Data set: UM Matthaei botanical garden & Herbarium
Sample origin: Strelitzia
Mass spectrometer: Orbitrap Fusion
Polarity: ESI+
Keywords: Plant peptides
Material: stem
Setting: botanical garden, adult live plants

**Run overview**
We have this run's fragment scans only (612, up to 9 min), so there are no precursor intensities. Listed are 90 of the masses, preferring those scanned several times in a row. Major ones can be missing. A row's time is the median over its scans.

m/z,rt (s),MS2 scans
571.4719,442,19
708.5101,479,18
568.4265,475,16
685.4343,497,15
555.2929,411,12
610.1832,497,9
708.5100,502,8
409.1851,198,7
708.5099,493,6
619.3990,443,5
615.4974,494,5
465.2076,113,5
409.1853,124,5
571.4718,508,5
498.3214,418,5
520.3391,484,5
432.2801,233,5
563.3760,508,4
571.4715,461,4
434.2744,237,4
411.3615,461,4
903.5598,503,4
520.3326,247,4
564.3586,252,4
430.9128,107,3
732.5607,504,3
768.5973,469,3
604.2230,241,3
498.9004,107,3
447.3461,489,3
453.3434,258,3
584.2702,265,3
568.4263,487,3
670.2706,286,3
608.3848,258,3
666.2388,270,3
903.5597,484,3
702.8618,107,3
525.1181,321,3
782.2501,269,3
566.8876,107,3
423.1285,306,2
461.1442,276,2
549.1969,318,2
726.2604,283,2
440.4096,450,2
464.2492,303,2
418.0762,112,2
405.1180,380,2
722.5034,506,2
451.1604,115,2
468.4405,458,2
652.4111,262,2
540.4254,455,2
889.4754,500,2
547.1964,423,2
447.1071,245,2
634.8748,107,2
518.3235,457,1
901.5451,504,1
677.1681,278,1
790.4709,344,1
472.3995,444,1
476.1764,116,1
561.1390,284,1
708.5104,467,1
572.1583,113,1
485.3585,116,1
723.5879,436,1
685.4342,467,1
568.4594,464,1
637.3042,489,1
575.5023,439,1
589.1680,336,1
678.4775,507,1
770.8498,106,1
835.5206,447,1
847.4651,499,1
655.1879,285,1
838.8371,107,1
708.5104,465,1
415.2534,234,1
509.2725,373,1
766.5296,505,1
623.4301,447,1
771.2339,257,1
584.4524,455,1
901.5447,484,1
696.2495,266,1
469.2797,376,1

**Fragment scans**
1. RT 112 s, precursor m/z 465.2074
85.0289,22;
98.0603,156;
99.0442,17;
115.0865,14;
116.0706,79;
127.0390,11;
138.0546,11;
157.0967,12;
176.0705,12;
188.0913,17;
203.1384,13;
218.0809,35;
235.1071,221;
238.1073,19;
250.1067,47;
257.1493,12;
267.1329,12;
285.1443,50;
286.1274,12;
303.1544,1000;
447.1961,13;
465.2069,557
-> Tentatively COC1=C(NC(CCC(N)=O)COC2OC(CO)C(O)C(O)C2O)CC(O)(CO)CC1=O or a related isomer (C19H32N2O11, [M+H]+). Estimated probability 0.52.
Peak formulas, by exact mass:
- 465.2069 C19H33N2O11+ precursor
- 303.1544 C13H23N2O6+ (C6H10O5 lost)
- 285.1443 C13H21N2O5+ (C6H12O6 lost)
- 250.1067 C13H16NO4+
- 235.1071 C12H15N2O3+
- 116.0706 C5H10NO2+
- 98.0603 C5H8NO+
Structure candidates for C19H32N2O11 [M+H]+, most likely first:
- COC1=C(NC(CCC(N)=O)COC2OC(CO)C(O)C(O)C2O)CC(O)(CO)CC1=O: 26%
- COC1=C(NC(CCC(N)=O)COC2C(CO)OC(O)C(O)C2O)CC(O)(CO)CC1=O: 13%
- none of these: 61%

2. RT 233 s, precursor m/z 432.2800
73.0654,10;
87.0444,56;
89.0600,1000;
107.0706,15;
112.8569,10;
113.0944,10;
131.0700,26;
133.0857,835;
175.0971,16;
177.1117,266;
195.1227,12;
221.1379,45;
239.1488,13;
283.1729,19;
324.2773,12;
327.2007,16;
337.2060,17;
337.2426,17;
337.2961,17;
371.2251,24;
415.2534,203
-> [M+NH4]+ of C18H38O10, probably Nonaethylene glycol, OCCOCCOCCOCCOCCOCCOCCOCCOCCO. Estimated probability 0.88.
Peak formulas, by exact mass:
- 415.2534 C18H39O10+ (NH3 lost)
- 221.1379 C10H21O5+
- 177.1117 C8H17O4+
- 133.0857 C6H13O3+
- 89.0600 C4H9O2+
- 87.0444 C4H7O2+
Structure candidates for C18H38O10 [M+NH4]+, most likely first:
- Nonaethylene glycol, OCCOCCOCCOCCOCCOCCOCCOCCOCCO: 88%
- none of these: 12%

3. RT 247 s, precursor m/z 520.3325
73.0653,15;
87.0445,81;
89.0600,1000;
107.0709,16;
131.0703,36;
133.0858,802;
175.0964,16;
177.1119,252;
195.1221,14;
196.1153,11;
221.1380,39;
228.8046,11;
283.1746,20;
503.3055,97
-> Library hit: undecaethylene glycol; C22H46O12; [M+NH4]+; OCCOCCOCCOCCOCCOCCOCCOCCOCCOCCOCCO.
Peak formulas, by exact mass:
- 503.3055 C22H47O12+ (NH3 lost)
- 221.1380 C10H21O5+
- 177.1119 C8H17O4+
- 175.0964 C8H15O4+
- 133.0858 C6H13O3+
- 131.0703 C6H11O3+
- 89.0600 C4H9O2+
- 87.0445 C4H7O2+
- 73.0653 C4H9O+

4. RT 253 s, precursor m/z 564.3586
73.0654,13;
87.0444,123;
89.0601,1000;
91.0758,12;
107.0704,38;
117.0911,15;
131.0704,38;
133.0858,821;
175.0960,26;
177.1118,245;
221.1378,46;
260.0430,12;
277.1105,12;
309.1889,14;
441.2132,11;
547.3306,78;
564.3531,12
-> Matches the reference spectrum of dodecaethylene glycol. Formula C24H50O13, ion [M+NH4]+, structure OCCOCCOCCOCCOCCOCCOCCOCCOCCOCCOCCOCCO.
Peak formulas, by exact mass:
- 564.3531 C24H54NO13+ precursor
- 547.3306 C24H51O13+ (NH3 lost)
- 221.1378 C10H21O5+
- 177.1118 C8H17O4+
- 175.0960 C8H15O4+
- 133.0858 C6H13O3+
- 131.0704 C6H11O3+
- 117.0911 C6H13O2+
- 91.0758 C4H11O2+
- 89.0601 C4H9O2+
- 87.0444 C4H7O2+
- 73.0654 C4H9O+

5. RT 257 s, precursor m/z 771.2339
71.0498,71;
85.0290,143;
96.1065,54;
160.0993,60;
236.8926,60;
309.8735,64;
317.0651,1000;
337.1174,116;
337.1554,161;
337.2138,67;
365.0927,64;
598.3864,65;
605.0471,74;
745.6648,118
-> Tentatively COc1cc(-c2oc3cc(OC4OC(COC5OC(C)C(O)C(O)C5O)C(O)C(O)C4O)cc(O)c3c(=O)c2OC2OC(C)C(O)C(O)C2O)ccc1O or a related isomer (C34H42O20, [M+H]+). Estimated probability 0.51. Class: Flavonoids.
Peak formulas, by exact mass:
- 365.0927 C10H21O14+
- 317.0651 C16H13O7+
- 85.0290 C4H5O2+
- 71.0498 C4H7O+

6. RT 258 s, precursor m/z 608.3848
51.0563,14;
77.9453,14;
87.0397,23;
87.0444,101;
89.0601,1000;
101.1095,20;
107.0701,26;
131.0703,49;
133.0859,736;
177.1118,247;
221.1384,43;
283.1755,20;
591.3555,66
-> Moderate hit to HO-PEG13-OH, OCCOCCOCCOCCOCCOCCOCCOCCOCCOCCOCCOCCOCCO; C26H54O14 as [M+NH4]+. The formula is firmer than the structure.
Peak formulas, by exact mass:
- 221.1384 C10H21O5+
- 177.1118 C8H17O4+
- 133.0859 C6H13O3+
- 89.0601 C4H9O2+
- 87.0444 C4H7O2+

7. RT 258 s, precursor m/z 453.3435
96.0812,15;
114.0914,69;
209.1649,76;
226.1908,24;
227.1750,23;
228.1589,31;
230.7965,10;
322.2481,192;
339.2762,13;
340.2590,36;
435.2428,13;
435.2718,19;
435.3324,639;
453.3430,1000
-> Tentatively O=C1CCCCCNC(=O)CCCCCNC(=O)CCCCCNC(=O)CCCCCN1 (C24H44N4O4, [M+H]+). Estimated probability 0.64.
Peak formulas, by exact mass:
- 453.3430 C24H45N4O4+ precursor
- 435.3324 C24H43N4O3+ (H2O lost)
- 340.2590 C18H34N3O3+ (C6H11NO lost)
- 322.2481 C18H32N3O2+ (C6H13NO2 lost)
- 228.1589 C12H22NO3+
- 209.1649 C12H21N2O+
- 114.0914 C6H12NO+
Structure candidates for C24H44N4O4 [M+H]+, most likely first:
- O=C1CCCCCNC(=O)CCCCCNC(=O)CCCCCNC(=O)CCCCCN1: 64%
- none of these: 36%

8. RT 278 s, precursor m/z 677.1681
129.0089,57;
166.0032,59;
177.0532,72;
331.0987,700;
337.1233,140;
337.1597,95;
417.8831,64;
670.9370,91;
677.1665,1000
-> Tentatively Monoxerutin, CC1OC(OCC2OC(Oc3c(-c4ccc(O)c(O)c4)oc4cc(OCCO)cc(O)c4c3=O)C(O)C(O)C2O)C(O)C(O)C1O or a related isomer (C29H34O17, [M+Na]+). Estimated probability 0.68. Class: Flavonoids.
Peak formulas, by exact mass:
- 677.1665 C29H34NaO17+ precursor
- 337.1597 C25H21O+
- 337.1233 C24H17O2+
- 331.0987 C12H20NaO9+
- 177.0532 C8H10NaO3+

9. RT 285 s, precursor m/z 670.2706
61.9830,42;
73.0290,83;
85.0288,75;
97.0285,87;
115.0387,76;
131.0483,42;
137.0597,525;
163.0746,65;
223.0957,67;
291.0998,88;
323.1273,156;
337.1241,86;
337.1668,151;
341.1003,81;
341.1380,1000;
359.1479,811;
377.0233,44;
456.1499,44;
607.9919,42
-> Tentatively Matairesinol 4'-[apiosyl-(1->2)-glucoside], COc1cc(CC2C(=O)OCC2Cc2ccc(OC3OC(CO)C(O)C(O)C3OC3OCC(O)(CO)C3O)c(OC)c2)ccc1O or a related isomer (C31H40O15, [M+NH4]+). Estimated probability 0.52.
Peak formulas, by exact mass:
- 456.1499 C20H26NO11+
- 359.1479 C20H23O6+
- 341.1380 C20H21O5+
- 337.1668 C21H23NO3+•
- 337.1241 C24H17O2+
- 323.1273 C20H19O4+
- 223.0957 C12H15O4+
- 163.0746 C10H11O2+
- 137.0597 C8H9O2+
- 131.0483 C9H7O+
- 115.0387 C5H7O3+
- 97.0285 C5H5O2+
- 85.0288 C4H5O2+
- 73.0290 C3H5O2+

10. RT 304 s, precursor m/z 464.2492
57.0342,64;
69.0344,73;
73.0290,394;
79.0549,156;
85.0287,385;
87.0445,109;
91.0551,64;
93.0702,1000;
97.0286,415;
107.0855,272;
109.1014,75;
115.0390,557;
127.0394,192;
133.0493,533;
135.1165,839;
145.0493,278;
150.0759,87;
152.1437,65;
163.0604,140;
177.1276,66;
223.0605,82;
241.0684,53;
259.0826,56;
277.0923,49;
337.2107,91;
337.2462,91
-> [M+NH4]+ of C21H34O10; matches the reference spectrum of CC1(C)C2CC=C(COC3OC(COC4OCC(O)(CO)C4O)C(O)C(O)C3O)C1C2. Could also be [(1S,5R)-6,6-Dimethylbicyclo[3.1.1]hept-2-en-2-yl]methyl 6-O-alpha-L-arabinopyranosyl-beta-D-glucopyranoside (CC1(C)C2CC=C(COC3OC(COC4OCC(O)C(O)C4O)C(O)C(O)C3O)C1C2).
Peak formulas, by exact mass:
- 177.1276 C12H17O+
- 163.0604 C6H11O5+
- 150.0759 C5H12NO4+
- 145.0493 C6H9O4+
- 135.1165 C10H15+
- 133.0493 C5H9O4+
- 127.0394 C6H7O3+
- 115.0390 C5H7O3+
- 109.1014 C8H13+
- 107.0855 C8H11+
- 97.0286 C5H5O2+
- 93.0702 C7H9+
- 91.0551 C7H7+
- 87.0445 C4H7O2+
- 85.0287 C4H5O2+
- 79.0549 C6H7+
- 73.0290 C3H5O2+
- 69.0344 C4H5O+
- 57.0342 C3H5O+

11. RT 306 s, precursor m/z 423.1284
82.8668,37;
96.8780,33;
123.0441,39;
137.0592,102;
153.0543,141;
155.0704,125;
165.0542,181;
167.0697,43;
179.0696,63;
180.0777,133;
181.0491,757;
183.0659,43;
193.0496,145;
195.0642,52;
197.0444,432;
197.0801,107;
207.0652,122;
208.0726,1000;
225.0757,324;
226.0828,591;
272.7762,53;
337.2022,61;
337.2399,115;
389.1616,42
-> Tentatively COc1cc(C(=O)C(CO)Oc2c(OC)cc(C(=O)O)cc2OC)cc(OC)c1O or a related isomer (C20H22O10, [M+H]+). Estimated probability 0.52.
Peak formulas, by exact mass:
- 226.0828 C11H14O5+•
- 225.0757 C11H13O5+ (C9H10O5 lost)
- 208.0726 C11H12O4+•
- 207.0652 C11H11O4+
- 197.0801 C10H13O4+
- 197.0444 C9H9O5+
- 193.0496 C10H9O4+
- 183.0659 C9H11O4+
- 181.0491 C9H9O4+
- 180.0777 C10H12O3+•
- 179.0696 C10H11O3+
- 167.0697 C9H11O3+
- 165.0542 C9H9O3+
- 155.0704 C8H11O3+
- 153.0543 C8H9O3+
- 137.0592 C8H9O2+
Structure candidates for C20H22O10 [M+H]+, most likely first:
- COc1cc(C(=O)C(CO)Oc2c(OC)cc(C(=O)O)cc2OC)cc(OC)c1O: 46%
- none of these: 54%

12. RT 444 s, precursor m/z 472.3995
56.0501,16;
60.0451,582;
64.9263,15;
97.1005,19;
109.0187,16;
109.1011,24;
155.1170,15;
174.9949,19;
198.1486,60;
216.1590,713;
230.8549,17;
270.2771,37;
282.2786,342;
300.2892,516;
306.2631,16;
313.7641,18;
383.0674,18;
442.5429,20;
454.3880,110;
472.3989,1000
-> A weak lead: Cer 27:1;O4, C27H53NO5, [M+H]+. Estimated probability 0.66.
Peak formulas, by exact mass:
- 472.3989 C27H54NO5+ precursor
- 454.3880 C27H52NO4+ (H2O lost)
- 300.2892 C18H38NO2+ (C9H16O3 lost)
- 282.2786 C18H36NO+ (C9H18O4 lost)
- 216.1590 C11H22NO3+
- 198.1486 C11H20NO2+
- 60.0451 C2H6NO+

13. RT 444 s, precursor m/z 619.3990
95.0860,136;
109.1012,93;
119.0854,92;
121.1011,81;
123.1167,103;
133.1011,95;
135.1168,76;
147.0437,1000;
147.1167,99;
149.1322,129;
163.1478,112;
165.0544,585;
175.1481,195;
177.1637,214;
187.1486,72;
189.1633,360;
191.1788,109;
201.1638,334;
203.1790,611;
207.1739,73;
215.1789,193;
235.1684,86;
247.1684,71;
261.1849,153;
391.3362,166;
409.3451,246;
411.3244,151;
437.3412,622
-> Tentatively 3-O-cis-Coumaroylmaslinic acid, CC1(C)CCC2(C(=O)O)CCC3(C)C(=CCC4C5(C)CC(O)C(OC(=O)C=Cc6ccc(O)cc6)C(C)(C)C5CCC43C)C2C1 or a related isomer (C39H54O6, [M+H]+). Estimated probability 0.52.
Peak formulas, by exact mass:
- 437.3412 C30H45O2+ (C9H10O4 lost)
- 411.3244 C28H43O2+
- 409.3451 C29H45O+
- 391.3362 C29H43+
- 261.1849 C17H25O2+
- 247.1684 C16H23O2+
- 235.1684 C15H23O2+
- 215.1789 C16H23+
- 207.1739 C14H23O+
- 203.1790 C15H23+
- 201.1638 C15H21+
- 191.1788 C14H23+
- 189.1633 C14H21+
- 187.1486 C14H19+
- 177.1637 C13H21+
- 175.1481 C13H19+
- 165.0544 C9H9O3+
- 163.1478 C12H19+
- 149.1322 C11H17+
- 147.1167 C11H15+
- 147.0437 C9H7O2+
- 135.1168 C10H15+
- 133.1011 C10H13+
- 123.1167 C9H15+
- 121.1011 C9H13+
- 119.0854 C9H11+
- 109.1012 C8H13+
- 95.0860 C7H11+
Structure candidates for C39H54O6 [M+H]+, most likely first:
- 3-O-cis-Coumaroylmaslinic acid, CC1(C)CCC2(C(=O)O)CCC3(C)C(=CCC4C5(C)CC(O)C(OC(=O)C=Cc6ccc(O)cc6)C(C)(C)C5CCC43C)C2C1: 17%
- CC1CCC2(C(=O)O)CCC3(C)C(=CCC4C5(C)CC(O)C(OC(=O)C=Cc6ccc(O)cc6)C(C)(C)C5CCC43C)C2C1C: 9%
- none of these: 74%

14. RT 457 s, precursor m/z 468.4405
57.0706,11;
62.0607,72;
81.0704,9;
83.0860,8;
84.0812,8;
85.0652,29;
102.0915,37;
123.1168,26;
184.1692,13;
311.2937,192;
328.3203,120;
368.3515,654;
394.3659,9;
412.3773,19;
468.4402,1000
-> Likely CCCCCCCCCCCCCCCCCC(=O)OCCN1C(C)(C)CC(O)CC1(C)C or a close isomer (C29H57NO3, [M+H]+). Estimated probability 0.71.
Peak formulas, by exact mass:
- 468.4402 C29H58NO3+ precursor
- 368.3515 C23H46NO2+ (C6H12O lost)
- 328.3203 C20H42NO2+ (C9H16O lost)
- 311.2937 C20H39O2+ (C9H19NO lost)
- 102.0915 C5H12NO+
- 85.0652 C5H9O+
- 62.0607 C2H8NO+

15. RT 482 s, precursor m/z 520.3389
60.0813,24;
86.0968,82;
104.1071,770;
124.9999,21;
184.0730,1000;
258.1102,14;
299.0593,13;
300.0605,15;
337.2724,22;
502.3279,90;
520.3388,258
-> lysophosphatidylcholine; LPC 18:2; C26H50NO7P; [M+H]+.
Peak formulas, by exact mass:
- 520.3388 C26H51NO7P+ precursor
- 502.3279 C26H49NO6P+ (H2O lost)
- 184.0730 C5H15NO4P+
- 104.1071 C5H14NO+
- 86.0968 C5H12N+

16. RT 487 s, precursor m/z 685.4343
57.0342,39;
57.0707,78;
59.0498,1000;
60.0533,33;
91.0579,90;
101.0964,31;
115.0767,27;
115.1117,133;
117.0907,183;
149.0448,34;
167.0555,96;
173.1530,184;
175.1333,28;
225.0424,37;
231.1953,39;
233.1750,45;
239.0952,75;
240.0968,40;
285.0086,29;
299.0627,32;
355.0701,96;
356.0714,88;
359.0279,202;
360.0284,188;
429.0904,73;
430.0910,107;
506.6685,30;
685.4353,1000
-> [M+Na]+ of C42H63O4P, probably Tris(2,4-di-tert-butylphenyl)phosphate, CC(C)(C)c1ccc(OP(=O)(Oc2ccc(C(C)(C)C)cc2C(C)(C)C)Oc2ccc(C(C)(C)C)cc2C(C)(C)C)c(C(C)(C)C)c1. Another ion of the same compound would help confirm this. Estimated probability 0.74.
Peak formulas, by exact mass:
- 685.4353 C42H63NaO4P+ precursor
- 115.1117 C7H15O+
- 59.0498 C3H7O+
- 57.0707 C4H9+

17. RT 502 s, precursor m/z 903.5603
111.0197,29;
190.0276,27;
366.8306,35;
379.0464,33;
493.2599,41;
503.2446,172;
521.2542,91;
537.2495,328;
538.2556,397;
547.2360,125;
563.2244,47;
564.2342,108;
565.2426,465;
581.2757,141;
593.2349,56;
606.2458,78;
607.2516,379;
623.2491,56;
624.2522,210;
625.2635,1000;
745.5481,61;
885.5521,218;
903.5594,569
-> Tentatively C=Cc1c(C)c2cc3nc(c4c5nc(cc6[nH]c(cc1[nH]2)c(C)c6CC)C(C)=C5C(=O)OC4(O)C(=O)OC)C(CCC(=O)OCC=C(C)CCCC(C)CCCC(C)CCCC(C)C)C3C or a related isomer (C55H74N4O7, [M+H]+). Estimated probability 0.62.
Peak formulas, by exact mass:
- 903.5594 C55H75N4O7+ precursor
- 885.5521 C55H73N4O6+ (H2O lost)
- 625.2635 C35H37N4O7+
- 623.2491 C35H35N4O7+
- 581.2757 C34H37N4O5+
- 565.2426 C33H33N4O5+
- 547.2360 C33H31N4O4+
- 538.2556 C29H36N3O7+
- 537.2495 C32H33N4O4+

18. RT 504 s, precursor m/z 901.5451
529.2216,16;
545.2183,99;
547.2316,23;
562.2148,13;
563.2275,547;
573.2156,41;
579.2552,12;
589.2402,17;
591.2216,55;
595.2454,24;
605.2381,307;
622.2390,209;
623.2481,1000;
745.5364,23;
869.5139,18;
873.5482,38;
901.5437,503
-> Tentatively C=CC1=C(C)C2=NC1=CC1=NC(=C(CC)C1=CO)C=c1[nH]c3c(c1C)C(=O)C(O)(C(=O)OC)C=3C1=NC(=C2)C(C)C1CCC(=O)OCC=C(C)CCCC(C)CCCC(C)CCCC(C)C or a related isomer (C55H72N4O7, [M+H]+). Estimated probability 0.51.
Peak formulas, by exact mass:
- 901.5437 C55H73N4O7+ precursor
- 623.2481 C35H35N4O7+
- 605.2381 C35H33N4O6+
- 591.2216 C34H31N4O6+
- 573.2156 C34H29N4O5+
- 563.2275 C33H31N4O5+
- 545.2183 C33H29N4O4+

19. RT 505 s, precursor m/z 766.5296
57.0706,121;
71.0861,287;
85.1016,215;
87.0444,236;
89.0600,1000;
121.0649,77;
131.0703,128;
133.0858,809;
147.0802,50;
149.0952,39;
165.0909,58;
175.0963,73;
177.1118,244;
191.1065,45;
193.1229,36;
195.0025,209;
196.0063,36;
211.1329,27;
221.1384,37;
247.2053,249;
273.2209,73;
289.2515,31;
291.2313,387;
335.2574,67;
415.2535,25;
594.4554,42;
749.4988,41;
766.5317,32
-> Tentatively CCCCCCCCCc1ccc(OCCOCCOCCOCCOCCOCCOCCOCCOCCOCCOCCOCCO)cc1 or a related isomer (C39H72O13, [M+NH4]+). Estimated probability 0.52.
Peak formulas, by exact mass:
- 766.5317 C39H76NO13+ precursor
- 594.4554 C31H64NO9+ (C8H12O4 lost)
- 335.2574 C21H35O3+
- 291.2313 C19H31O2+
- 273.2209 C19H29O+
- 247.2053 C17H27O+
- 191.1065 C12H15O2+
- 177.1118 C8H17O4+
- 175.0963 C8H15O4+
- 165.0909 C10H13O2+
- 147.0802 C10H11O+
- 133.0858 C6H13O3+
- 131.0703 C6H11O3+
- 121.0649 C8H9O+
- 89.0600 C4H9O2+
- 87.0444 C4H7O2+
- 85.1016 C6H13+
- 71.0861 C5H11+
- 57.0706 C4H9+
Structure candidates for C39H72O13 [M+NH4]+, most likely first:
- CCCCCCCCCc1ccc(OCCOCCOCCOCCOCCOCCOCCOCCOCCOCCOCCOCCO)cc1: 33%
- CCCCCCC(C)(C)c1ccc(OCCOCCOCCOCCOCCOCCOCCOCCOCCOCCOCCOCCO)cc1: 4%
- none of these: 63%

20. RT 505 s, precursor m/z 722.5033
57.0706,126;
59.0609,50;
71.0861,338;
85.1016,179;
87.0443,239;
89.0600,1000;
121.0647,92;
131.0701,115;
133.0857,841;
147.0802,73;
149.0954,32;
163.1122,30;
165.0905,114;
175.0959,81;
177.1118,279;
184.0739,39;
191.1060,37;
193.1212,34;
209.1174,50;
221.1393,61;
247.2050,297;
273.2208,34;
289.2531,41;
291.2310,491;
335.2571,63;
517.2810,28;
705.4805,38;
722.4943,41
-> Tentatively CCCCCCCCCc1ccc(OCCOCCOCCOCCOCCOCCOCCOCCOCCOCCOCCO)cc1 or a related isomer (C37H68O12, [M+NH4]+). Estimated probability 0.53.
Peak formulas, by exact mass:
- 335.2571 C21H35O3+
- 291.2310 C19H31O2+
- 289.2531 C20H33O+
- 247.2050 C17H27O+
- 221.1393 C10H21O5+
- 209.1174 C12H17O3+
- 177.1118 C8H17O4+
- 175.0959 C8H15O4+
- 165.0905 C10H13O2+
- 147.0802 C10H11O+
- 133.0857 C6H13O3+
- 131.0701 C6H11O3+
- 121.0647 C8H9O+
- 89.0600 C4H9O2+
- 87.0443 C4H7O2+
- 85.1016 C6H13+
- 71.0861 C5H11+
- 57.0706 C4H9+
Structure candidates for C37H68O12 [M+NH4]+, most likely first:
- CCCCCCCCCc1ccc(OCCOCCOCCOCCOCCOCCOCCOCCOCCOCCOCCO)cc1: 37%
- CCCCCCC(C)(C)c1ccc(OCCOCCOCCOCCOCCOCCOCCOCCOCCOCCOCCO)cc1: 11%
- CCC(C)CCC(CC)c1ccc(OCCOCCOCCOCCOCCOCCOCCOCCOCCOCCOCCO)cc1: 6%
- none of these: 46%

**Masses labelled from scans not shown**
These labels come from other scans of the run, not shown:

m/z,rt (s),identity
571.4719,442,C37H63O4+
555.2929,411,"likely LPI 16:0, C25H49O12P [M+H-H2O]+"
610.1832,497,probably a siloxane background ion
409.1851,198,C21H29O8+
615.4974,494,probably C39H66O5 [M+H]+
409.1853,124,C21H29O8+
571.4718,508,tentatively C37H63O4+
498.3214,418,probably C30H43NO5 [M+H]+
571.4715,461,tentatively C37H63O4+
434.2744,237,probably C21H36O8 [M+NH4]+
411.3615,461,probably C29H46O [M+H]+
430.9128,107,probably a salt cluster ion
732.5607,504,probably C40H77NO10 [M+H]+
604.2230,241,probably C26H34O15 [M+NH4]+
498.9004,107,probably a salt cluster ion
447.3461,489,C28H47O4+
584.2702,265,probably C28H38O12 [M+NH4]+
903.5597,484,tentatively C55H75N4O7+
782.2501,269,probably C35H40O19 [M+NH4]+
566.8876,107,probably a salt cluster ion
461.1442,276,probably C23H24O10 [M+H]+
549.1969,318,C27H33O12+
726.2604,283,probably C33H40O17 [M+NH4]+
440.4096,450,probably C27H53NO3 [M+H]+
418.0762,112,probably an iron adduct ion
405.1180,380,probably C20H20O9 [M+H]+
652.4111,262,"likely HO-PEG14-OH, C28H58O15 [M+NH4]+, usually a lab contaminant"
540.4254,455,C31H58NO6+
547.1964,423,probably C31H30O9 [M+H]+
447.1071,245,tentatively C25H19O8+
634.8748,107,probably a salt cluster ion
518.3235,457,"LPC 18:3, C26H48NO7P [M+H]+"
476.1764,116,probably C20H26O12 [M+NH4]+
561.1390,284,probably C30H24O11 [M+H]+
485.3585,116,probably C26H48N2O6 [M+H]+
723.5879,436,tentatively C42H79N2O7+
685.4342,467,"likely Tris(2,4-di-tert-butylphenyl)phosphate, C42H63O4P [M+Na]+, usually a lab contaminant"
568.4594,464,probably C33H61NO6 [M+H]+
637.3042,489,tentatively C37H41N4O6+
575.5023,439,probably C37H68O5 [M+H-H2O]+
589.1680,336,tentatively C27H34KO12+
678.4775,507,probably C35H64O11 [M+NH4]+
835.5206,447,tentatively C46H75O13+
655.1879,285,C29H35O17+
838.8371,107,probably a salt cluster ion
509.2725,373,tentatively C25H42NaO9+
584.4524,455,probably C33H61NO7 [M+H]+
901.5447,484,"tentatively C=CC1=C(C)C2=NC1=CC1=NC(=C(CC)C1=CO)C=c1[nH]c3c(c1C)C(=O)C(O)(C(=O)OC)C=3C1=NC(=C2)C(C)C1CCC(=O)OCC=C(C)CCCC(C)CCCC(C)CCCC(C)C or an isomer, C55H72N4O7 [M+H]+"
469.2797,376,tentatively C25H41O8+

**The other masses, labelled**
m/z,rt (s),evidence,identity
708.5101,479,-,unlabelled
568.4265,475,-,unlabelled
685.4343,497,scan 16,"likely Tris(2,4-di-tert-butylphenyl)phosphate, C42H63O4P [M+Na]+, usually a lab contaminant"
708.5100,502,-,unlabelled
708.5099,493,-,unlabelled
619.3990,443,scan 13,"tentatively 3-O-cis-Coumaroylmaslinic acid or an isomer, C39H54O6 [M+H]+"
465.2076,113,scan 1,"tentatively COC1=C(NC(CCC(N)=O)COC2OC(CO)C(O)C(O)C2O)CC(O)(CO)CC1=O or an isomer, C19H32N2O11 [M+H]+"
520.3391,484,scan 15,"LPC 18:2, C26H50NO7P [M+H]+"
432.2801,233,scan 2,"likely Nonaethylene glycol, C18H38O10 [M+NH4]+, usually a lab contaminant"
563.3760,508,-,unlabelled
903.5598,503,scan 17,"tentatively C=Cc1c(C)c2cc3nc(c4c5nc(cc6[nH]c(cc1[nH]2)c(C)c6CC)C(C)=C5C(=O)OC4(O)C(=O)OC)C(CCC(=O)OCC=C(C)CCCC(C)CCCC(C)CCCC(C)C)C3C or an isomer, C55H74N4O7 [M+H]+"
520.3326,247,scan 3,"putatively undecaethylene glycol, C22H46O12 [M+NH4]+, usually a lab contaminant"
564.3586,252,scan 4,"putatively dodecaethylene glycol, C24H50O13 [M+NH4]+, usually a lab contaminant"
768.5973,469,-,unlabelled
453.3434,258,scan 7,"tentatively O=C1CCCCCNC(=O)CCCCCNC(=O)CCCCCNC(=O)CCCCCN1, C24H44N4O4 [M+H]+, usually a lab contaminant"
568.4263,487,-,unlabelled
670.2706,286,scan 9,"tentatively Matairesinol 4'-[apiosyl-(1->2)-glucoside] or an isomer, C31H40O15 [M+NH4]+"
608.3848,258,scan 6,"tentatively HO-PEG13-OH or an isomer, C26H54O14 [M+NH4]+, usually a lab contaminant"
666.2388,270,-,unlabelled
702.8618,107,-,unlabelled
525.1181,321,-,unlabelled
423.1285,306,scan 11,"tentatively COc1cc(C(=O)C(CO)Oc2c(OC)cc(C(=O)O)cc2OC)cc(OC)c1O or an isomer, C20H22O10 [M+H]+"
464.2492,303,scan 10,"putatively CC1(C)C2CC=C(COC3OC(COC4OCC(O)(CO)C4O)C(O)C(O)C3O)C1C2 or an isomer, C21H34O10 [M+NH4]+"
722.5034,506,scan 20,"tentatively CCCCCCCCCc1ccc(OCCOCCOCCOCCOCCOCCOCCOCCOCCOCCOCCO)cc1 or an isomer, C37H68O12 [M+NH4]+, usually a lab contaminant"
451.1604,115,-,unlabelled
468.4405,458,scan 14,"likely CCCCCCCCCCCCCCCCCC(=O)OCCN1C(C)(C)CC(O)CC1(C)C or an isomer, C29H57NO3 [M+H]+, usually a lab contaminant"
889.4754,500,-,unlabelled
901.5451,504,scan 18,"tentatively C=CC1=C(C)C2=NC1=CC1=NC(=C(CC)C1=CO)C=c1[nH]c3c(c1C)C(=O)C(O)(C(=O)OC)C=3C1=NC(=C2)C(C)C1CCC(=O)OCC=C(C)CCCC(C)CCCC(C)CCCC(C)C or an isomer, C55H72N4O7 [M+H]+"
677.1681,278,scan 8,"tentatively Monoxerutin or an isomer, C29H34O17 [M+Na]+"
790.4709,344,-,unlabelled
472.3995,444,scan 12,"tentatively Cer 27:1;O4, C27H53NO5 [M+H]+"
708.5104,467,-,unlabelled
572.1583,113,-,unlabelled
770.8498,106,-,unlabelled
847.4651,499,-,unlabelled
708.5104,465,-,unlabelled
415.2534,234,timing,"probably [M+H]+ of the molecule that gives 432.2801 (likely Nonaethylene glycol), usually a lab contaminant"
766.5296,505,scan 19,"tentatively CCCCCCCCCc1ccc(OCCOCCOCCOCCOCCOCCOCCOCCOCCOCCOCCOCCO)cc1 or an isomer, C39H72O13 [M+NH4]+, usually a lab contaminant"
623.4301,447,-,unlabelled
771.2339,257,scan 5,"tentatively COc1cc(-c2oc3cc(OC4OC(COC5OC(C)C(O)C(O)C5O)C(O)C(O)C4O)cc(O)c3c(=O)c2OC2OC(C)C(O)C(O)C2O)ccc1O or an isomer, C34H42O20 [M+H]+"
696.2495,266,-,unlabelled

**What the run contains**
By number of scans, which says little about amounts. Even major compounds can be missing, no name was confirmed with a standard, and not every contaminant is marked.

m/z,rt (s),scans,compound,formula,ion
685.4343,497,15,"likely Tris(2,4-di-tert-butylphenyl)phosphate, usually a lab contaminant",C42H63O4P,[M+Na]+
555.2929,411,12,likely LPI 16:0,C25H49O12P,[M+H-H2O]+
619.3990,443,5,tentatively 3-O-cis-Coumaroylmaslinic acid or an isomer,C39H54O6,[M+H]+
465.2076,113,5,tentatively COC1=C(NC(CCC(N)=O)COC2OC(CO)C(O)C(O)C2O)CC(O)(CO)CC1=O or an isomer,C19H32N2O11,[M+H]+
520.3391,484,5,LPC 18:2,C26H50NO7P,[M+H]+
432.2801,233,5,"likely Nonaethylene glycol, usually a lab contaminant",C18H38O10,[M+NH4]+
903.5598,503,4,tentatively C=Cc1c(C)c2cc3nc(c4c5nc(cc6[nH]c(cc1[nH]2)c(C)c6CC)C(C)=C5C(=O)OC4(O)C(=O)OC)C(CCC(=O)OCC=C(C)CCCC(C)CCCC(C)CCCC(C)C)C3C or an isomer,C55H74N4O7,[M+H]+
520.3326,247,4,"putatively undecaethylene glycol, usually a lab contaminant",C22H46O12,[M+NH4]+
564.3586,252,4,"putatively dodecaethylene glycol, usually a lab contaminant",C24H50O13,[M+NH4]+
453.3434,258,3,"tentatively O=C1CCCCCNC(=O)CCCCCNC(=O)CCCCCNC(=O)CCCCCN1, usually a lab contaminant",C24H44N4O4,[M+H]+
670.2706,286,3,tentatively Matairesinol 4'-[apiosyl-(1->2)-glucoside] or an isomer,C31H40O15,[M+NH4]+
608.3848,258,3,"tentatively HO-PEG13-OH or an isomer, usually a lab contaminant",C26H54O14,[M+NH4]+
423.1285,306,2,tentatively COc1cc(C(=O)C(CO)Oc2c(OC)cc(C(=O)O)cc2OC)cc(OC)c1O or an isomer,C20H22O10,[M+H]+
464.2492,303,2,putatively CC1(C)C2CC=C(COC3OC(COC4OCC(O)(CO)C4O)C(O)C(O)C3O)C1C2 or an isomer,C21H34O10,[M+NH4]+
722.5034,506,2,"tentatively CCCCCCCCCc1ccc(OCCOCCOCCOCCOCCOCCOCCOCCOCCOCCOCCO)cc1 or an isomer, usually a lab contaminant",C37H68O12,[M+NH4]+
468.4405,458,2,"likely CCCCCCCCCCCCCCCCCC(=O)OCCN1C(C)(C)CC(O)CC1(C)C or an isomer, usually a lab contaminant",C29H57NO3,[M+H]+
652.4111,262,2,"likely HO-PEG14-OH, usually a lab contaminant",C28H58O15,[M+NH4]+
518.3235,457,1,LPC 18:3,C26H48NO7P,[M+H]+
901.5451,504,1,tentatively C=CC1=C(C)C2=NC1=CC1=NC(=C(CC)C1=CO)C=c1[nH]c3c(c1C)C(=O)C(O)(C(=O)OC)C=3C1=NC(=C2)C(C)C1CCC(=O)OCC=C(C)CCCC(C)CCCC(C)CCCC(C)C or an isomer,C55H72N4O7,[M+H]+
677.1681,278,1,tentatively Monoxerutin or an isomer,C29H34O17,[M+Na]+
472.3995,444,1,tentatively Cer 27:1;O4,C27H53NO5,[M+H]+
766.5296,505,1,"tentatively CCCCCCCCCc1ccc(OCCOCCOCCOCCOCCOCCOCCOCCOCCOCCOCCOCCO)cc1 or an isomer, usually a lab contaminant",C39H72O13,[M+NH4]+
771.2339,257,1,tentatively COc1cc(-c2oc3cc(OC4OC(COC5OC(C)C(O)C(O)C5O)C(O)C(O)C4O)cc(O)c3c(=O)c2OC2OC(C)C(O)C(O)C2O)ccc1O or an isomer,C34H42O20,[M+H]+